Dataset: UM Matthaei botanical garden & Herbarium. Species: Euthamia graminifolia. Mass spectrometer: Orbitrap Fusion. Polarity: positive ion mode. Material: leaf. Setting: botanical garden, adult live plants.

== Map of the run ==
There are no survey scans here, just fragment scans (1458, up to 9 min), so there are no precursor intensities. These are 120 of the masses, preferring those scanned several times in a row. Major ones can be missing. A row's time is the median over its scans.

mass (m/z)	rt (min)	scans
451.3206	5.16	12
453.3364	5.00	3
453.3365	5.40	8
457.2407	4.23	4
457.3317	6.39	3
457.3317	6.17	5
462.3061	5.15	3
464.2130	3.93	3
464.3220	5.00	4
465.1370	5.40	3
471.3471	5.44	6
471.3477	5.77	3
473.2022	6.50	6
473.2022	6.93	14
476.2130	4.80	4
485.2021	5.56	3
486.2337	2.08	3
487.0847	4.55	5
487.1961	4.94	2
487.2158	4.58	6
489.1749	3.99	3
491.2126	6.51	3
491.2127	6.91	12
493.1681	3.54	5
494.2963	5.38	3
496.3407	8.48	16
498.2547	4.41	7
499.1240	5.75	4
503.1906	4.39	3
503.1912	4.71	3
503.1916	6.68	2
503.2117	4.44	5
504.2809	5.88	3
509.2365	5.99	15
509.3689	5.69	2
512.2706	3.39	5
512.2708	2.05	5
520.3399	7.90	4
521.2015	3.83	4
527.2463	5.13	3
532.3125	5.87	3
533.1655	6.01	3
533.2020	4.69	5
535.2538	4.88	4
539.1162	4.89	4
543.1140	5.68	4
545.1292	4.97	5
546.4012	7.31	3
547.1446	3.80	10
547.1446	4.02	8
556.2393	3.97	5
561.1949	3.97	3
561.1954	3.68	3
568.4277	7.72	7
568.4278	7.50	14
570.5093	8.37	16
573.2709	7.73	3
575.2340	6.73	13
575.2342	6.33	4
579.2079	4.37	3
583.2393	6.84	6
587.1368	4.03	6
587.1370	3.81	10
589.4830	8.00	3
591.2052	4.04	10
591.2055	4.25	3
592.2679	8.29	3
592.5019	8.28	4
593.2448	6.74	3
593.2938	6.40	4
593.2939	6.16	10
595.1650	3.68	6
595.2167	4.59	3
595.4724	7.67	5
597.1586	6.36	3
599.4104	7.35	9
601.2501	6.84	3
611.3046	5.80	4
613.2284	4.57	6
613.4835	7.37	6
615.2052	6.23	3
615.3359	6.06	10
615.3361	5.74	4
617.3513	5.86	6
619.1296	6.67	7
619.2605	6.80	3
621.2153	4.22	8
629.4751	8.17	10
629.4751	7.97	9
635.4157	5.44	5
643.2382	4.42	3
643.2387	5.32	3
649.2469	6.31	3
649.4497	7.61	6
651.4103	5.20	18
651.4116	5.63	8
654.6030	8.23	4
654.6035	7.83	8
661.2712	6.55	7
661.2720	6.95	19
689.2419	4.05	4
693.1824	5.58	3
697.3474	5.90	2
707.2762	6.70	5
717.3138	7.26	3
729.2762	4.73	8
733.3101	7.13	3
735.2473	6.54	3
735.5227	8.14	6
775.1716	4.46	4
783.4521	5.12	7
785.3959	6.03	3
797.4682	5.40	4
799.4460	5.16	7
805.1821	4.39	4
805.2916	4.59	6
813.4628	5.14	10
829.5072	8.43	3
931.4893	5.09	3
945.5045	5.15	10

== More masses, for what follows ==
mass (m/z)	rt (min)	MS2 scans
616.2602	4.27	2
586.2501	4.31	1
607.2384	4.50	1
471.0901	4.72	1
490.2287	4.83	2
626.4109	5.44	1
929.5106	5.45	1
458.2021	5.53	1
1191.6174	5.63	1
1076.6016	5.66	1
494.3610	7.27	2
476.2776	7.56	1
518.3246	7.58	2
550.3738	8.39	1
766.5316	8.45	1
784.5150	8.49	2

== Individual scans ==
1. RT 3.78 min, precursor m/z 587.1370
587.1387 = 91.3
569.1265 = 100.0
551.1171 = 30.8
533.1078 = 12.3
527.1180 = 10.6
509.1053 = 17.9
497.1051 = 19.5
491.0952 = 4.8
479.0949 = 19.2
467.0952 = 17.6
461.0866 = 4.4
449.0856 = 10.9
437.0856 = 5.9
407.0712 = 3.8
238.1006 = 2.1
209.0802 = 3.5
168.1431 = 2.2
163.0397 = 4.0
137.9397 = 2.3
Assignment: Level 3: C26H28O14 | [M+Na]+ | Schaftoside or isomer | OC1COC(c2c(O)c(C3OC(CO)C(O)C(O)C3O)c(O)c3c(=O)cc(-c4ccc(O)cc4)oc23)C(O)C1O Alternative with the same formula: Isoschaftoside (O=c1cc(-c2ccc(O)cc2)oc2c(C3OC(CO)C(O)C(O)C3O)c(O)c(C3OCC(O)C(O)C3O)c(O)c12). Class: Flavonoids.
Peak formulas, by exact mass: 587.1387 = precursor; 569.1265 = C26H26NaO13+ (loss of H2O); 509.1053 = C24H22NaO11+ (loss of C2H6O3); 497.1051 = C23H22NaO11+ (loss of C3H6O3); 479.0949 = C23H20NaO10+ (loss of C3H8O4); 467.0952 = C22H20NaO10+ (loss of C4H8O4); 461.0866 = C25H17O9+; 449.0856 = C22H18NaO9+ (loss of C4H10O5); 437.0856 = C21H18NaO9+ (loss of C5H10O5)

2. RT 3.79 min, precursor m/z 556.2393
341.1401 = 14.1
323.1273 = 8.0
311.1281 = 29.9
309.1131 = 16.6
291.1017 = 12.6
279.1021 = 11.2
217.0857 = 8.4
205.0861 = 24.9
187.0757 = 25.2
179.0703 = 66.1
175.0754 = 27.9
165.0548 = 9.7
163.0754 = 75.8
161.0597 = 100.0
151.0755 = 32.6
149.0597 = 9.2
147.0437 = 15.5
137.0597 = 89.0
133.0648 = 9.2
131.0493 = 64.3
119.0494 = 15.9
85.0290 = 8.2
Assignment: Tentatively COc1cc(C(OC2OC(CO)C(O)C(O)C2O)C(CO)Oc2ccc(C=CCO)cc2OC)ccc1O or a related isomer (C26H34O12, [M+NH4]+). Estimated probability 0.53.
Peak formulas, by exact mass: 291.1017 = C19H15O3+; 279.1021 = C18H15O3+; 217.0857 = C13H13O3+; 205.0861 = C12H13O3+; 187.0757 = C12H11O2+; 179.0703 = C10H11O3+; 175.0754 = C11H11O2+; 165.0548 = C9H9O3+; 163.0754 = C10H11O2+; 161.0597 = C10H9O2+; 151.0755 = C9H11O2+; 149.0597 = C9H9O2+; 147.0437 = C9H7O2+; 137.0597 = C8H9O2+; 133.0648 = C9H9O+; 131.0493 = C9H7O+; 119.0494 = C8H7O+; 85.0290 = C4H5O2+

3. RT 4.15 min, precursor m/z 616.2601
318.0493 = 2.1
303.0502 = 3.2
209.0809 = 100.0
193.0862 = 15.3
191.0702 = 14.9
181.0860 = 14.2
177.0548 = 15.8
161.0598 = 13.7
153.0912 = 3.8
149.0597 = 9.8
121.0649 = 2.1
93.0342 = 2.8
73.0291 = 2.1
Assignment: Tentatively COc1cc(C=CCO)cc(OC)c1OC(CO)C(O)c1cc(OC)c(OC2OC(CO)C(O)C(O)C2O)c(OC)c1 or a related isomer (C28H38O14, [M+NH4]+). Estimated probability 0.52. Class: Lignan glycosides.
Peak formulas, by exact mass: 209.0809 = C11H13O4+; 193.0862 = C11H13O3+; 191.0702 = C11H11O3+; 181.0860 = C10H13O3+; 177.0548 = C10H9O3+; 161.0598 = C10H9O2+; 149.0597 = C9H9O2+
Possible structures for C28H38O14 [M+NH4]+ (probability): COc1cc(C=CCO)cc(OC)c1OC(CO)C(O)c1cc(OC)c(OC2OC(CO)C(O)C(O)C2O)c(OC)c1 (11%); COc1cc(C(O)C(COC2OC(CO)C(O)C(O)C2O)Oc2c(OC)cc(C=CCO)cc2OC)cc(OC)c1O (9%); COc1cc(C(O)C(CO)Oc2c(OC)cc(C=CCOC3OC(CO)C(O)C(O)C3O)cc2OC)cc(OC)c1O (4%); COc1cc(C(O)C(COC2C(O)OC(CO)C(O)C2O)Oc2c(OC)cc(C=CCO)cc2OC)cc(OC)c1O (3%); something else (73%)

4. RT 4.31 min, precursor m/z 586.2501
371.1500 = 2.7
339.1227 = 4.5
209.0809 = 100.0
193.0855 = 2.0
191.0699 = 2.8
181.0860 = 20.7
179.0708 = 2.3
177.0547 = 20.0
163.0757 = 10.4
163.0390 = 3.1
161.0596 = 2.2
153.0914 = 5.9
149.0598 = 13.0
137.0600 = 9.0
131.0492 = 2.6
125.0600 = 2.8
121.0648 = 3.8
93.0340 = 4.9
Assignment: Tentatively Citrusin B, COc1cc(C(O)C(CO)Oc2c(OC)cc(C=CCO)cc2OC)ccc1OC1OC(CO)C(O)C(O)C1O or a related isomer (C27H36O13, [M+NH4]+). Estimated probability 0.52.
Peak formulas, by exact mass: 209.0809 = C11H13O4+; 181.0860 = C10H13O3+; 177.0547 = C10H9O3+; 163.0757 = C10H11O2+; 153.0914 = C9H13O2+; 149.0598 = C9H9O2+; 137.0600 = C8H9O2+; 93.0340 = C6H5O+
Possible structures for C27H36O13 [M+NH4]+ (probability): Citrusin B, COc1cc(C(O)C(CO)Oc2c(OC)cc(C=CCO)cc2OC)ccc1OC1OC(CO)C(O)C(O)C1O (30%); Guaiacylglycerol beta-sinapyl ether 7-O-glucoside, COc1cc(C(OC2OC(CO)C(O)C(O)C2O)C(CO)Oc2c(OC)cc(C=CCO)cc2OC)ccc1O (11%); COc1cc(C(O)C(CO)Oc2c(OC)cc(C=CCOC3OC(CO)C(O)C(O)C3O)cc2OC)ccc1O (3%); something else (56%)

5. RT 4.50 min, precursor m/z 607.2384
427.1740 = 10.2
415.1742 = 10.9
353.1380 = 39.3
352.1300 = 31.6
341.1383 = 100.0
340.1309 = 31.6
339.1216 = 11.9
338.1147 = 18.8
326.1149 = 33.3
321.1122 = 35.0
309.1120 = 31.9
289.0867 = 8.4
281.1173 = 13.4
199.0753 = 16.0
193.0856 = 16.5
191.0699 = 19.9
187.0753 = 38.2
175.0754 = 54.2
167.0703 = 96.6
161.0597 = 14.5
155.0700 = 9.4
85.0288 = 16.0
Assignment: Tentatively Woorenoside II, COc1cc(C2Oc3c(OC)cc(C=CCOC4OC(CO)C(O)C(O)C4O)cc3C2COC(C)=O)cc(OC)c1OC or a related isomer (C30H38O13, [M+H]+). Estimated probability 0.51. Class: 2-arylbenzofuran flavonoids.
Peak formulas, by exact mass: 415.1742 = C23H27O7+ (loss of C7H12O6); 353.1380 = C21H21O5+; 352.1300 = C21H20O5+•; 341.1383 = C20H21O5+; 340.1309 = C20H20O5+•; 338.1147 = C20H18O5+•; 326.1149 = C19H18O5+•; 321.1122 = C20H17O4+; 309.1120 = C19H17O4+; 289.0867 = C19H13O3+; 281.1173 = C18H17O3+; 199.0753 = C13H11O2+; 193.0856 = C11H13O3+; 191.0699 = C11H11O3+; 187.0753 = C12H11O2+; 175.0754 = C11H11O2+; 167.0703 = C9H11O3+; 161.0597 = C10H9O2+; 155.0700 = C8H11O3+; 85.0288 = C4H5O2+

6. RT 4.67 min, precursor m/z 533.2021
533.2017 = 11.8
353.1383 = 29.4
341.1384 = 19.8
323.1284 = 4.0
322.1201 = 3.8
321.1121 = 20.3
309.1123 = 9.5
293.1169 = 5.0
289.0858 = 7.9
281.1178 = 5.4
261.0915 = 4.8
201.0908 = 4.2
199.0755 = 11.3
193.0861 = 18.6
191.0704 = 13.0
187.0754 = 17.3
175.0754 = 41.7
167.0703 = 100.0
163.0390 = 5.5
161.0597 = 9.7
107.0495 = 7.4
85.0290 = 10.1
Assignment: Tentatively COc1cc(C2Oc3c(OC)cc(C=CCO)cc3C2COC2OC(CO)C(O)C(O)C2O)cc(OC)c1O or a related isomer (C27H34O12, [M+H-H2O]+). Estimated probability 0.52. Class: 2-arylbenzofuran flavonoids.
Peak formulas, by exact mass: 533.2017 = precursor; 353.1383 = C21H21O5+ (loss of C6H12O6); 341.1384 = C20H21O5+ (loss of C7H12O6); 321.1121 = C20H17O4+; 309.1123 = C19H17O4+; 293.1169 = C19H17O3+; 289.0858 = C19H13O3+; 281.1178 = C18H17O3+; 261.0915 = C18H13O2+; 201.0908 = C13H13O2+; 199.0755 = C13H11O2+; 193.0861 = C11H13O3+; 191.0704 = C11H11O3+; 187.0754 = C12H11O2+; 175.0754 = C11H11O2+; 167.0703 = C9H11O3+; 161.0597 = C10H9O2+; 107.0495 = C7H7O+; 85.0290 = C4H5O2+

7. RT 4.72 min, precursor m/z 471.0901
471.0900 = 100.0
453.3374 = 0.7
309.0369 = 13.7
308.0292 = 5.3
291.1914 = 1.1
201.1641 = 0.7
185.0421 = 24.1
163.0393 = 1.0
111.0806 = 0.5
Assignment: Likely Kaempferol-3-O-glucoside, O=c1c(OC2OC(CO)C(O)C(O)C2O)c(-c2ccc(O)cc2)oc2cc(O)cc(O)c12 or a close isomer (C21H20O11, [M+Na]+). Estimated probability 0.81. Class: Flavonoids.
Peak formulas, by exact mass: 471.0900 = precursor; 309.0369 = C15H10NaO6+ (loss of C6H10O5); 308.0292 = C15H9NaO6+•; 185.0421 = C6H10NaO5+

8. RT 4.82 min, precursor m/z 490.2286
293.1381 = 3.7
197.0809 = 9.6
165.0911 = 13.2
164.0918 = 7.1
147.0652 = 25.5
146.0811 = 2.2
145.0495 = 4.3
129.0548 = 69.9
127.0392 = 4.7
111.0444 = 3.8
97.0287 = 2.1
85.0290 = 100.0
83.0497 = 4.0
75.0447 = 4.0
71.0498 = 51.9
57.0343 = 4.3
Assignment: Tentatively Eugenol rutinoside, C=CCc1ccc(OC2OC(COC3OC(C)C(O)C(O)C3O)C(O)C(O)C2O)c(OC)c1 or a related isomer (C22H32O11, [M+NH4]+). Estimated probability 0.52.
Peak formulas, by exact mass: 197.0809 = C10H13O4+; 165.0911 = C10H13O2+; 164.0918 = C6H14NO4+; 147.0652 = C6H11O4+; 145.0495 = C6H9O4+; 129.0548 = C6H9O3+; 127.0392 = C6H7O3+; 85.0290 = C4H5O2+; 83.0497 = C5H7O+; 71.0498 = C4H7O+; 57.0343 = C3H5O+
Possible structures for C22H32O11 [M+NH4]+ (probability): Eugenol rutinoside, C=CCc1ccc(OC2OC(COC3OC(C)C(O)C(O)C3O)C(O)C(O)C2O)c(OC)c1 (35%); something else (65%)

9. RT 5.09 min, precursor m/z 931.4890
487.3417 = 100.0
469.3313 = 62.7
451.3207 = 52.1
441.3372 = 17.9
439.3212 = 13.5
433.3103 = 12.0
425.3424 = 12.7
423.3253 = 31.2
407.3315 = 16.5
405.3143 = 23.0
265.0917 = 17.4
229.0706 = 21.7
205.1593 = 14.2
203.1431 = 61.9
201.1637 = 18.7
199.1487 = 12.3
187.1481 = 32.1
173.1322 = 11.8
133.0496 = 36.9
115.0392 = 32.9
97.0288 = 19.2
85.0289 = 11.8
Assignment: Tentatively CC1(C)CCC2(C(=O)OC3OCC(O)C(O)C3O)C(OC3OC(CO)C(O)C(O)C3OC3OCC(O)C(O)C3O)CC3(C)C(=CCC4C5(C)CC(O)C(O)C(C)(CO)C5CCC43C)C2C1 or a related isomer (C46H74O19, [M+H]+). Estimated probability 0.51.
Peak formulas, by exact mass: 487.3417 = C30H47O5+; 469.3313 = C30H45O4+; 451.3207 = C30H43O3+; 441.3372 = C29H45O3+; 439.3212 = C29H43O3+; 433.3103 = C30H41O2+; 425.3424 = C29H45O2+; 423.3253 = C29H43O2+; 407.3315 = C29H43O+; 405.3143 = C29H41O+; 265.0917 = C10H17O8+; 229.0706 = C10H13O6+; 205.1593 = C14H21O+; 203.1431 = C14H19O+; 201.1637 = C15H21+; 199.1487 = C15H19+; 187.1481 = C14H19+; 173.1322 = C13H17+; 133.0496 = C5H9O4+; 115.0392 = C5H7O3+; 97.0288 = C5H5O2+; 85.0289 = C4H5O2+

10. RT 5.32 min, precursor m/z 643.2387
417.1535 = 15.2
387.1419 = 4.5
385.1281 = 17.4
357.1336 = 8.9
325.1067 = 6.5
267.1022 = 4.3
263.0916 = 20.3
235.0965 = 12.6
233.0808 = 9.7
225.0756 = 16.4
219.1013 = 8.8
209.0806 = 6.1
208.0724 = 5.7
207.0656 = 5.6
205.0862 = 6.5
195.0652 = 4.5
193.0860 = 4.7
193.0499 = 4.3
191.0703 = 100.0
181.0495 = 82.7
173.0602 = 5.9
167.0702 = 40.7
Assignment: Level 2: HDPP-syringaresinol | C33H38O13 | [M+H]+ | COc1cc(C(=O)C(CO)Oc2c(OC)cc(C3OCC4C(c5cc(OC)c(O)c(OC)c5)OCC34)cc2OC)cc(OC)c1O No standard was run, so an isomer is possible.
Peak formulas, by exact mass: 417.1535 = C22H25O8+; 385.1281 = C21H21O7+; 357.1336 = C20H21O6+; 325.1067 = C19H17O5+; 267.1022 = C17H15O3+; 263.0916 = C14H15O5+; 235.0965 = C13H15O4+; 233.0808 = C13H13O4+; 225.0756 = C11H13O5+; 219.1013 = C13H15O3+; 209.0806 = C11H13O4+; 207.0656 = C11H11O4+; 205.0862 = C12H13O3+; 195.0652 = C10H11O4+; 193.0860 = C11H13O3+; 193.0499 = C10H9O4+; 191.0703 = C11H11O3+; 181.0495 = C9H9O4+; 173.0602 = C11H9O2+; 167.0702 = C9H11O3+

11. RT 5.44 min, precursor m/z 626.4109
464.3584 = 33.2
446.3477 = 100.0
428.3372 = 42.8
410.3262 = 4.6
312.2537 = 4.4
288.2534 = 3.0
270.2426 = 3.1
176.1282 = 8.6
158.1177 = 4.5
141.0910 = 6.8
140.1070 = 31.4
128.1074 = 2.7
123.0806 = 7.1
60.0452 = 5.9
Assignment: Tentatively the lipid HexCer 24:0;O6 (C30H59NO12, [M+H]+). Estimated probability 0.56.
Peak formulas, by exact mass: 464.3584 = C24H50NO7+ (loss of C6H10O5); 446.3477 = C24H48NO6+ (loss of C6H12O6); 428.3372 = C24H46NO5+ (loss of C6H14O7); 312.2537 = C18H34NO3+; 176.1282 = C8H18NO3+; 158.1177 = C8H16NO2+; 141.0910 = C8H13O2+; 140.1070 = C8H14NO+; 123.0806 = C8H11O+; 60.0452 = C2H6NO+

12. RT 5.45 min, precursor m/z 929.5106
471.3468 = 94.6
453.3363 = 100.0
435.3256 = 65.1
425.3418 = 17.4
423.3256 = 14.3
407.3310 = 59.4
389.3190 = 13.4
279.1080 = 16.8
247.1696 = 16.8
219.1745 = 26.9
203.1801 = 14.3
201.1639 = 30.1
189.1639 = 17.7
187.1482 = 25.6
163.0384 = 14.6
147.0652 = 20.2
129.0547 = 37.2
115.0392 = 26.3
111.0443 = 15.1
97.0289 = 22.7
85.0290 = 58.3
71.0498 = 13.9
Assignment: Tentatively CC1OC(OC2C(OC(=O)C34CCC(C)(C)CC3C3=CCC5C6(C)CC(O)C(OC7OCC(O)C(O)C7O)C(C)(CO)C6CCC5(C)C3(C)CC4)OC(CO)C(O)C2O)C(O)C(O)C1O or a related isomer (C47H76O18, [M+H]+). Estimated probability 0.52. Class: Prenol lipids.
Peak formulas, by exact mass: 471.3468 = C30H47O4+; 453.3363 = C30H45O3+; 435.3256 = C30H43O2+; 425.3418 = C29H45O2+; 423.3256 = C29H43O2+; 407.3310 = C29H43O+; 279.1080 = C11H19O8+; 247.1696 = C16H23O2+; 219.1745 = C15H23O+; 203.1801 = C15H23+; 201.1639 = C15H21+; 189.1639 = C14H21+; 187.1482 = C14H19+; 147.0652 = C6H11O4+; 129.0547 = C6H9O3+; 115.0392 = C5H7O3+; 111.0443 = C6H7O2+; 97.0289 = C5H5O2+; 85.0290 = C4H5O2+; 71.0498 = C4H7O+

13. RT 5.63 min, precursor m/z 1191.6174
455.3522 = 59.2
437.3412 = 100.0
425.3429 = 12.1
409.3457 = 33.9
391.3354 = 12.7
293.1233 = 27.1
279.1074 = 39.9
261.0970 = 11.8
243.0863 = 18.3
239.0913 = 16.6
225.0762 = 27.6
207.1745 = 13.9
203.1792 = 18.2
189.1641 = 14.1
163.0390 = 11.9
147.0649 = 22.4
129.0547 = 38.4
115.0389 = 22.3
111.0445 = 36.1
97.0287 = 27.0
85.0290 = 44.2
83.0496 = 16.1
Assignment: Tentatively CC1OC(OC2C(OC(=O)C34CCC(C)(C)CC3C3=CCC5C6(C)CCC(OC7OCC(O)C(O)C7OC7OC(C)C(O)C(OC8OCC(O)C(O)C8O)C7O)C(C)(CO)C6CCC5(C)C3(C)CC4)OC(CO)C(O)C2O)C(O)C(O)C1O or a related isomer (C58H94O25, [M+H]+). Estimated probability 0.52. Class: Prenol lipids.
Peak formulas, by exact mass: 455.3522 = C30H47O3+; 437.3412 = C30H45O2+; 425.3429 = C29H45O2+; 409.3457 = C29H45O+; 391.3354 = C29H43+; 293.1233 = C12H21O8+; 279.1074 = C11H19O8+; 261.0970 = C11H17O7+; 243.0863 = C11H15O6+; 239.0913 = C12H15O5+; 225.0762 = C11H13O5+; 207.1745 = C14H23O+; 203.1792 = C15H23+; 189.1641 = C14H21+; 147.0649 = C6H11O4+; 129.0547 = C6H9O3+; 115.0389 = C5H7O3+; 111.0445 = C6H7O2+; 97.0287 = C5H5O2+; 85.0290 = C4H5O2+; 83.0496 = C5H7O+
Possible structures for C58H94O25 [M+H]+ (probability): CC1OC(OC2C(OC(=O)C34CCC(C)(C)CC3C3=CCC5C6(C)CCC(OC7OCC(O)C(O)C7OC7OC(C)C(O)C(OC8OCC(O)C(O)C8O)C7O)C(C)(CO)C6CCC5(C)C3(C)CC4)OC(CO)C(O)C2O)C(O)C(O)C1O (7%); CC1OC(OC2C(OC3CCC4(C)C(CCC5(C)C4CC=C4C6CC(C)(C)CCC6(C(=O)OC6OCC(O)C(O)C6OC6OC(C)C(OC7OCC(O)C(O)C7O)C(O)C6O)C(O)CC45C)C3(C)C)OC(CO)C(O)C2O)C(O)C(O)C1O (6%); something else (87%)

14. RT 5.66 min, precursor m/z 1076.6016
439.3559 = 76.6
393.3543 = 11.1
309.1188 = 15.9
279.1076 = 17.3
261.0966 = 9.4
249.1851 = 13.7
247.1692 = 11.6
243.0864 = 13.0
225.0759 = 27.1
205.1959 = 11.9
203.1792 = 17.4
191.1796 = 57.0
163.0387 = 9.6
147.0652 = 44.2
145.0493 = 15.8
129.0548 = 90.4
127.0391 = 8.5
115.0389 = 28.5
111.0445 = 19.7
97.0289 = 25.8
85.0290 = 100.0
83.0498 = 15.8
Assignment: Tentatively CC1OC(OC2C(OC3C(OC4CCC5(C)C(CCC6(C)C5CC=C5C7CC(C)(C)CCC7(C(=O)OC7OC(CO)C(O)C(O)C7O)CCC56C)C4(C)C)OCC(O)C3O)OC(CO)C(O)C2O)C(O)C(O)C1O or a related isomer (C53H86O21, [M+NH4]+). Estimated probability 0.52. Class: Prenol lipids.
Peak formulas, by exact mass: 309.1188 = C12H21O9+; 279.1076 = C11H19O8+; 261.0966 = C11H17O7+; 249.1851 = C16H25O2+; 247.1692 = C16H23O2+; 243.0864 = C11H15O6+; 225.0759 = C11H13O5+; 205.1959 = C15H25+; 203.1792 = C15H23+; 191.1796 = C14H23+; 147.0652 = C6H11O4+; 145.0493 = C6H9O4+; 129.0548 = C6H9O3+; 127.0391 = C6H7O3+; 115.0389 = C5H7O3+; 111.0445 = C6H7O2+; 97.0289 = C5H5O2+; 85.0290 = C4H5O2+; 83.0498 = C5H7O+

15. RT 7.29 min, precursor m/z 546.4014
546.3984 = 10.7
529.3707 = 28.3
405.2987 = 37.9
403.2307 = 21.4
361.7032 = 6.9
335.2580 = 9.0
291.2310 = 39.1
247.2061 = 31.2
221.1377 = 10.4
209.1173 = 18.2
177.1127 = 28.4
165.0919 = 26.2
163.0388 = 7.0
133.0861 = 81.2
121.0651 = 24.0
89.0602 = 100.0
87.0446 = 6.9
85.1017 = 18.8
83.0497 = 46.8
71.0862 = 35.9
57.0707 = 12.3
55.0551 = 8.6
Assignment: [M+NH4]+ of C29H52O8; best candidate, uncertain: CCCCCCCCCc1ccc(OCCOCCOCCOCCOCCOCCOCCO)cc1. A better scan would help confirm this. Estimated probability 0.60.
Peak formulas, by exact mass: 546.3984 = precursor; 247.2061 = C17H27O+; 209.1173 = C12H17O3+; 165.0919 = C10H13O2+; 121.0651 = C8H9O+; 87.0446 = C4H7O2+; 85.1017 = C6H13+; 83.0497 = C5H7O+; 71.0862 = C5H11+; 57.0707 = C4H9+; 55.0551 = C4H7+
Possible structures for C29H52O8 [M+NH4]+ (probability): CCCCCCCCCc1ccc(OCCOCCOCCOCCOCCOCCOCCO)cc1 (60%); CC(C)CCCCCCc1ccc(OCCOCCOCCOCCOCCOCCOCCO)cc1 (4%); something else (36%)

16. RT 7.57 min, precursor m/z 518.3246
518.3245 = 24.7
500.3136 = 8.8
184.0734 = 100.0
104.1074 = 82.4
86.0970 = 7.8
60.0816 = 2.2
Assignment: lysophosphatidylcholine; LPC 18:3; C26H48NO7P; [M+H]+.
Peak formulas, by exact mass: 518.3245 = precursor; 500.3136 = C26H47NO6P+ (loss of H2O); 184.0734 = C5H15NO4P+; 104.1074 = C5H14NO+; 86.0970 = C5H12N+

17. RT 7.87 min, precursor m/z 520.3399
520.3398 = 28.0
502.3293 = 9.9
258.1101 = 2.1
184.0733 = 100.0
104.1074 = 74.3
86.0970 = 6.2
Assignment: lysophosphatidylcholine; LPC 18:2; C26H50NO7P; [M+H]+.
Peak formulas, by exact mass: 520.3398 = precursor; 502.3293 = C26H49NO6P+ (loss of H2O); 184.0733 = C5H15NO4P+; 104.1074 = C5H14NO+; 86.0970 = C5H12N+

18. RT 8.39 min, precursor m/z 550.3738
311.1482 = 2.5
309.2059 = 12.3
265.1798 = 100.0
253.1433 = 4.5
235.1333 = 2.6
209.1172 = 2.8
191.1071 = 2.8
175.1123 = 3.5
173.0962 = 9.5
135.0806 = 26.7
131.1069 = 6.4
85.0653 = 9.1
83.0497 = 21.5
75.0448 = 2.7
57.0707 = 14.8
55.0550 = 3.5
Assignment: [M+NH4]+ of C31H48O7; best candidate, uncertain: CCCCOCCOCC(O)COc1ccc(C(C)(C)c2ccc(OCC(O)COCCCC)cc2)cc1. Estimated probability 0.63. Class: Benzene and substituted derivatives.
Peak formulas, by exact mass: 309.2059 = C18H29O4+; 265.1798 = C16H25O3+; 253.1433 = C14H21O4+; 173.0962 = C12H13O+; 135.0806 = C9H11O+; 131.1069 = C7H15O2+; 85.0653 = C5H9O+; 83.0497 = C5H7O+; 57.0707 = C4H9+
Possible structures for C31H48O7 [M+NH4]+ (probability): CCCCOCCOCC(O)COc1ccc(C(C)(C)c2ccc(OCC(O)COCCCC)cc2)cc1 (63%); CC(C)COCCOCC(O)COc1ccc(C(C)(C)c2ccc(OCC(O)COCC(C)C)cc2)cc1 (in silico) (3%); something else (34%)

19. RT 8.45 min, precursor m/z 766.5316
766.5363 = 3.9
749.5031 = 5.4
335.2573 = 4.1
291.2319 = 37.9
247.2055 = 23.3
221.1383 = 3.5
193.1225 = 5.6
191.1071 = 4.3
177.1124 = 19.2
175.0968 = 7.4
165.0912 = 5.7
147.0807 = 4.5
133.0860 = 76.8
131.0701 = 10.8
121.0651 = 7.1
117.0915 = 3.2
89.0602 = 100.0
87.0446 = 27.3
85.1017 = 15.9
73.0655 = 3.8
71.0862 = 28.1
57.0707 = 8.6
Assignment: Tentatively CCCCCCCCCc1ccc(OCCOCCOCCOCCOCCOCCOCCOCCOCCOCCOCCOCCO)cc1 or a related isomer (C39H72O13, [M+NH4]+). Estimated probability 0.52.
Peak formulas, by exact mass: 766.5363 = precursor; 749.5031 = C39H73O13+ (loss of NH3); 291.2319 = C19H31O2+; 247.2055 = C17H27O+; 193.1225 = C12H17O2+; 191.1071 = C12H15O2+; 177.1124 = C8H17O4+; 175.0968 = C8H15O4+; 165.0912 = C10H13O2+; 147.0807 = C10H11O+; 133.0860 = C6H13O3+; 131.0701 = C6H11O3+; 121.0651 = C8H9O+; 89.0602 = C4H9O2+; 87.0446 = C4H7O2+; 85.1017 = C6H13+; 71.0862 = C5H11+; 57.0707 = C4H9+
Possible structures for C39H72O13 [M+NH4]+ (probability): CCCCCCCCCc1ccc(OCCOCCOCCOCCOCCOCCOCCOCCOCCOCCOCCOCCO)cc1 (33%); CCCCCCC(C)(C)c1ccc(OCCOCCOCCOCCOCCOCCOCCOCCOCCOCCOCCOCCO)cc1 (4%); something else (63%)

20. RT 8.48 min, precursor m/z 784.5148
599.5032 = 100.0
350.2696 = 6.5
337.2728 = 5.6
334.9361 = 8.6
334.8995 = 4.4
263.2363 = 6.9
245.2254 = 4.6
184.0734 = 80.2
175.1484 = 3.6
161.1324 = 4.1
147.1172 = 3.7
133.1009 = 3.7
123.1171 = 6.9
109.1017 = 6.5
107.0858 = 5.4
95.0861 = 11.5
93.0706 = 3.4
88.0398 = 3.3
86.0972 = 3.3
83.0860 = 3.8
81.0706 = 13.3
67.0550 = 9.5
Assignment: [M+H]+ of PS 36:4, C42H74NO10P (rule-based lipid annotation).
Peak formulas, by exact mass: 599.5032 = C39H67O4+ (loss of C3H8NO6P); 350.2696 = C21H36NO3+; 263.2363 = C18H31O+; 161.1324 = C12H17+; 123.1171 = C9H15+; 109.1017 = C8H13+; 107.0858 = C8H11+; 95.0861 = C7H11+; 81.0706 = C6H9+; 67.0550 = C5H7+

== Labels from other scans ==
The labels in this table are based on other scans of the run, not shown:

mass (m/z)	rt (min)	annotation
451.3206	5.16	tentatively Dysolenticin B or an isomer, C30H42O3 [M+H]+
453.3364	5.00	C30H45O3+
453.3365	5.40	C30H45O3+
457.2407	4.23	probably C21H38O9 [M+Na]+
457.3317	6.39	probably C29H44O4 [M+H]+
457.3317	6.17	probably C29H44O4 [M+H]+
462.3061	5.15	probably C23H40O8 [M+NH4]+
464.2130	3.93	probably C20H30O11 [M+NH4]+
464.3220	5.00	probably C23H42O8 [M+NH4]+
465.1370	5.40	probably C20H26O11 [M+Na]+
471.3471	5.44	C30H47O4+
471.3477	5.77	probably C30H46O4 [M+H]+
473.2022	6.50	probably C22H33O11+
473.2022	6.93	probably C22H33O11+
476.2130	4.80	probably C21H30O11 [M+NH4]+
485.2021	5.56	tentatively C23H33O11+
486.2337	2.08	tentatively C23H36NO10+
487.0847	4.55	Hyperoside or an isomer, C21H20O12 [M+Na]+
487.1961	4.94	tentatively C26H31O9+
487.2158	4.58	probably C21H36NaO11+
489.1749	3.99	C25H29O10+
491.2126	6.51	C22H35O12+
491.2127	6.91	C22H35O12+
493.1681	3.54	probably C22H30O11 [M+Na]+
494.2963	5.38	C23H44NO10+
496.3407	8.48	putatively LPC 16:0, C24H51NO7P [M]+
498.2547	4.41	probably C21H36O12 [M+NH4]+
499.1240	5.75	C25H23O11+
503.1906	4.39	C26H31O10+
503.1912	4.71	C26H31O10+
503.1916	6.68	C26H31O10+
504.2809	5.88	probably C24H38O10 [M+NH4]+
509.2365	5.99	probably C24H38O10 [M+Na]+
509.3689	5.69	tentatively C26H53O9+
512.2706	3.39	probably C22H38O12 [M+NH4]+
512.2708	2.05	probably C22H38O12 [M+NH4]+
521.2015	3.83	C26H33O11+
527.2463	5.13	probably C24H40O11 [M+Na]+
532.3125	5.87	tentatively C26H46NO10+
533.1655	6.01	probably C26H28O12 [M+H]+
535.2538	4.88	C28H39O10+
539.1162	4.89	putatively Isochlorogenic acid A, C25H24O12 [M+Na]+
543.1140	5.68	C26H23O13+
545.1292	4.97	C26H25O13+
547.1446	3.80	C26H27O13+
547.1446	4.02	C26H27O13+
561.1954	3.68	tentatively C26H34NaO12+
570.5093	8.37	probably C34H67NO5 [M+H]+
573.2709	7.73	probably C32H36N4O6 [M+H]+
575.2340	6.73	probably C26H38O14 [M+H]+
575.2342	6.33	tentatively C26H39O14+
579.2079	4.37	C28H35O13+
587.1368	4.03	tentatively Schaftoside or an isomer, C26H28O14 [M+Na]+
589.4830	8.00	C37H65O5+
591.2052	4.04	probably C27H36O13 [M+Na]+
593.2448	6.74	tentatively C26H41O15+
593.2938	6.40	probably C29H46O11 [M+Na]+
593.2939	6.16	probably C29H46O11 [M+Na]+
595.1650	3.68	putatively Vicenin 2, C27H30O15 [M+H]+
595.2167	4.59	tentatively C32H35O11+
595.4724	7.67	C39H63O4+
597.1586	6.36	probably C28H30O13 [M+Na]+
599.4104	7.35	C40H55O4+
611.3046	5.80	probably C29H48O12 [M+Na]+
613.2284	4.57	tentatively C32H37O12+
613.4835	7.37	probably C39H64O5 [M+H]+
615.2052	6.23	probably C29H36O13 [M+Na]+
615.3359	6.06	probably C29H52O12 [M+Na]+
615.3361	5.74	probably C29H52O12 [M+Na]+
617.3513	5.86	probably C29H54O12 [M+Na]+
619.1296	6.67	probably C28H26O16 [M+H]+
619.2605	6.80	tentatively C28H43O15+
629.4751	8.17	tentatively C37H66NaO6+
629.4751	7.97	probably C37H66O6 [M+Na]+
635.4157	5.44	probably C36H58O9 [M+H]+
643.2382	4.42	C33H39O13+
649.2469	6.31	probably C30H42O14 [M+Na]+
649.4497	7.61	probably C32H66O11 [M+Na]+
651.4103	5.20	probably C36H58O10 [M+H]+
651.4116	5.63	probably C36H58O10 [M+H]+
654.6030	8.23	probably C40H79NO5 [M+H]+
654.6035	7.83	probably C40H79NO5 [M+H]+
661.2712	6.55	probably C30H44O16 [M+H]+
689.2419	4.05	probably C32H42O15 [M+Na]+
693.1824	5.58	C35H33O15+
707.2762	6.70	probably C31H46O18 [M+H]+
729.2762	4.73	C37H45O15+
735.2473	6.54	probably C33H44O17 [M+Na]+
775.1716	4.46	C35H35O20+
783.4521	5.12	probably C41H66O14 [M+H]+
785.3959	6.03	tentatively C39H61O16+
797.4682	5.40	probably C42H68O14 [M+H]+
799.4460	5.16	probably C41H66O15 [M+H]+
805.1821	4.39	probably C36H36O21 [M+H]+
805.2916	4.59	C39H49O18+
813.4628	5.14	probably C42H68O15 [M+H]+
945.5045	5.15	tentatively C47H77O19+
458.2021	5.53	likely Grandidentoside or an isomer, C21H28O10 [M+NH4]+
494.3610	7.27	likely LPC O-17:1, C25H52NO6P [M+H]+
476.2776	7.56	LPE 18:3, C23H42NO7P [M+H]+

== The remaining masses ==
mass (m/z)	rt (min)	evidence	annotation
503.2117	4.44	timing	probably [M+Na]+ of the molecule that gives 498.2547 (C21H36O12)
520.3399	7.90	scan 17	LPC 18:2, C26H50NO7P [M+H]+
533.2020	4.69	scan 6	tentatively COc1cc(C2Oc3c(OC)cc(C=CCO)cc3C2COC2OC(CO)C(O)C(O)C2O)cc(OC)c1O or an isomer, C27H34O12 [M+H-H2O]+
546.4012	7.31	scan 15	tentatively CCCCCCCCCc1ccc(OCCOCCOCCOCCOCCOCCOCCO)cc1, C29H52O8 [M+NH4]+, usually a lab contaminant
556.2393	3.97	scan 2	tentatively COc1cc(C(OC2OC(CO)C(O)C(O)C2O)C(CO)Oc2ccc(C=CCO)cc2OC)ccc1O or an isomer, C26H34O12 [M+NH4]+
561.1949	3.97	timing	probably [M+Na]+ of the molecule that gives 556.2393 (C26H34O12)
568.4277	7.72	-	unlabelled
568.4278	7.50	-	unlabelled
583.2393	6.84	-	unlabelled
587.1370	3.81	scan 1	tentatively Schaftoside or an isomer, C26H28O14 [M+Na]+
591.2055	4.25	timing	probably [M+Na]+ of the molecule that gives 586.2501 (tentatively Citrusin B or an isomer)
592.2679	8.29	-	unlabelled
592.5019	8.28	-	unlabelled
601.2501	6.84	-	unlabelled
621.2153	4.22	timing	probably [M+Na]+ of the molecule that gives 616.2602 (C28H38O14)
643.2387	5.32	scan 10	putatively HDPP-syringaresinol, C33H38O13 [M+H]+
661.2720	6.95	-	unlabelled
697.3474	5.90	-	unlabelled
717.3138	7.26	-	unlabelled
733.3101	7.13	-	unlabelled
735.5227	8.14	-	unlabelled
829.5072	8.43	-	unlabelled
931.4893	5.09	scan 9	tentatively CC1(C)CCC2(C(=O)OC3OCC(O)C(O)C3O)C(OC3OC(CO)C(O)C(O)C3OC3OCC(O)C(O)C3O)CC3(C)C(=CCC4C5(C)CC(O)C(O)C(C)(CO)C5CCC43C)C2C1 or an isomer, C46H74O19 [M+H]+
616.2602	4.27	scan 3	tentatively COc1cc(C=CCO)cc(OC)c1OC(CO)C(O)c1cc(OC)c(OC2OC(CO)C(O)C(O)C2O)c(OC)c1 or an isomer, C28H38O14 [M+NH4]+
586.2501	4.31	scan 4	tentatively Citrusin B or an isomer, C27H36O13 [M+NH4]+
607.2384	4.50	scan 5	tentatively Woorenoside II or an isomer, C30H38O13 [M+H]+
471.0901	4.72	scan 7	likely Kaempferol-3-O-glucoside or an isomer, C21H20O11 [M+Na]+
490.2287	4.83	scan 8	tentatively Eugenol rutinoside or an isomer, C22H32O11 [M+NH4]+
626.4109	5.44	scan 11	tentatively HexCer 24:0;O6, C30H59NO12 [M+H]+
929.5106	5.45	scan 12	tentatively CC1OC(OC2C(OC(=O)C34CCC(C)(C)CC3C3=CCC5C6(C)CC(O)C(OC7OCC(O)C(O)C7O)C(C)(CO)C6CCC5(C)C3(C)CC4)OC(CO)C(O)C2O)C(O)C(O)C1O or an isomer, C47H76O18 [M+H]+
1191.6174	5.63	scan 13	tentatively CC1OC(OC2C(OC(=O)C34CCC(C)(C)CC3C3=CCC5C6(C)CCC(OC7OCC(O)C(O)C7OC7OC(C)C(O)C(OC8OCC(O)C(O)C8O)C7O)C(C)(CO)C6CCC5(C)C3(C)CC4)OC(CO)C(O)C2O)C(O)C(O)C1O or an isomer, C58H94O25 [M+H]+
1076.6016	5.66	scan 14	tentatively CC1OC(OC2C(OC3C(OC4CCC5(C)C(CCC6(C)C5CC=C5C7CC(C)(C)CCC7(C(=O)OC7OC(CO)C(O)C(O)C7O)CCC56C)C4(C)C)OCC(O)C3O)OC(CO)C(O)C2O)C(O)C(O)C1O or an isomer, C53H86O21 [M+NH4]+
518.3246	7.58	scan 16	LPC 18:3, C26H48NO7P [M+H]+
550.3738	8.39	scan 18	tentatively CCCCOCCOCC(O)COc1ccc(C(C)(C)c2ccc(OCC(O)COCCCC)cc2)cc1, C31H48O7 [M+NH4]+, usually a lab contaminant
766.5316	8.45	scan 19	tentatively CCCCCCCCCc1ccc(OCCOCCOCCOCCOCCOCCOCCOCCOCCOCCOCCOCCO)cc1 or an isomer, C39H72O13 [M+NH4]+, usually a lab contaminant
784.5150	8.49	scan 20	PS 36:4, C42H74NO10P [M+H]+

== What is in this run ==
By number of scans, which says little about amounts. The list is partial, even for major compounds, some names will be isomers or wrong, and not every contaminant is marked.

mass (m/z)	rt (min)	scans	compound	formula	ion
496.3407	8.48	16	putatively LPC 16:0	C24H51NO7P	[M]+
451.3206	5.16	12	tentatively Dysolenticin B or an isomer	C30H42O3	[M+H]+
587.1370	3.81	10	tentatively Schaftoside or an isomer	C26H28O14	[M+Na]+
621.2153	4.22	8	tentatively COc1cc(C=CCO)cc(OC)c1OC(CO)C(O)c1cc(OC)c(OC2OC(CO)C(O)C(O)C2O)c(OC)c1 or an isomer	C28H38O14	probably [M+Na]+
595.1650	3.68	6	putatively Vicenin 2	C27H30O15	[M+H]+
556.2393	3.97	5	tentatively COc1cc(C(OC2OC(CO)C(O)C(O)C2O)C(CO)Oc2ccc(C=CCO)cc2OC)ccc1O or an isomer	C26H34O12	[M+NH4]+
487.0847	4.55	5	Hyperoside or an isomer	C21H20O12	[M+Na]+
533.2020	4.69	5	tentatively COc1cc(C2Oc3c(OC)cc(C=CCO)cc3C2COC2OC(CO)C(O)C(O)C2O)cc(OC)c1O or an isomer	C27H34O12	[M+H-H2O]+
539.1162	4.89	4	putatively Isochlorogenic acid A	C25H24O12	[M+Na]+
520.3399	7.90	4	LPC 18:2	C26H50NO7P	[M+H]+
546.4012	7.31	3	tentatively CCCCCCCCCc1ccc(OCCOCCOCCOCCOCCOCCOCCO)cc1, usually a lab contaminant	C29H52O8	[M+NH4]+
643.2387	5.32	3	putatively HDPP-syringaresinol	C33H38O13	[M+H]+
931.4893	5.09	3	tentatively CC1(C)CCC2(C(=O)OC3OCC(O)C(O)C3O)C(OC3OC(CO)C(O)C(O)C3OC3OCC(O)C(O)C3O)CC3(C)C(=CCC4C5(C)CC(O)C(O)C(C)(CO)C5CCC43C)C2C1 or an isomer	C46H74O19	[M+H]+
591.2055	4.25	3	tentatively Citrusin B or an isomer	C27H36O13	probably [M+Na]+
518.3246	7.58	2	LPC 18:3	C26H48NO7P	[M+H]+
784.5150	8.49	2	PS 36:4	C42H74NO10P	[M+H]+
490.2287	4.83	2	tentatively Eugenol rutinoside or an isomer	C22H32O11	[M+NH4]+
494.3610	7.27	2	likely LPC O-17:1	C25H52NO6P	[M+H]+
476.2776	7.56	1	LPE 18:3	C23H42NO7P	[M+H]+
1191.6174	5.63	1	tentatively CC1OC(OC2C(OC(=O)C34CCC(C)(C)CC3C3=CCC5C6(C)CCC(OC7OCC(O)C(O)C7OC7OC(C)C(O)C(OC8OCC(O)C(O)C8O)C7O)C(C)(CO)C6CCC5(C)C3(C)CC4)OC(CO)C(O)C2O)C(O)C(O)C1O or an isomer	C58H94O25	[M+H]+
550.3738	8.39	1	tentatively CCCCOCCOCC(O)COc1ccc(C(C)(C)c2ccc(OCC(O)COCCCC)cc2)cc1, usually a lab contaminant	C31H48O7	[M+NH4]+
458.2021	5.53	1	likely Grandidentoside or an isomer	C21H28O10	[M+NH4]+
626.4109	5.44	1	tentatively HexCer 24:0;O6	C30H59NO12	[M+H]+
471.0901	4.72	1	likely Kaempferol-3-O-glucoside or an isomer	C21H20O11	[M+Na]+
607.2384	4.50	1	tentatively Woorenoside II or an isomer	C30H38O13	[M+H]+
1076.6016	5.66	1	tentatively CC1OC(OC2C(OC3C(OC4CCC5(C)C(CCC6(C)C5CC=C5C7CC(C)(C)CCC7(C(=O)OC7OC(CO)C(O)C(O)C7O)CCC56C)C4(C)C)OCC(O)C3O)OC(CO)C(O)C2O)C(O)C(O)C1O or an isomer	C53H86O21	[M+NH4]+
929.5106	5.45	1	tentatively CC1OC(OC2C(OC(=O)C34CCC(C)(C)CC3C3=CCC5C6(C)CC(O)C(OC7OCC(O)C(O)C7O)C(C)(CO)C6CCC5(C)C3(C)CC4)OC(CO)C(O)C2O)C(O)C(O)C1O or an isomer	C47H76O18	[M+H]+
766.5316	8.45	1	tentatively CCCCCCCCCc1ccc(OCCOCCOCCOCCOCCOCCOCCOCCOCCOCCOCCOCCO)cc1 or an isomer, usually a lab contaminant	C39H72O13	[M+NH4]+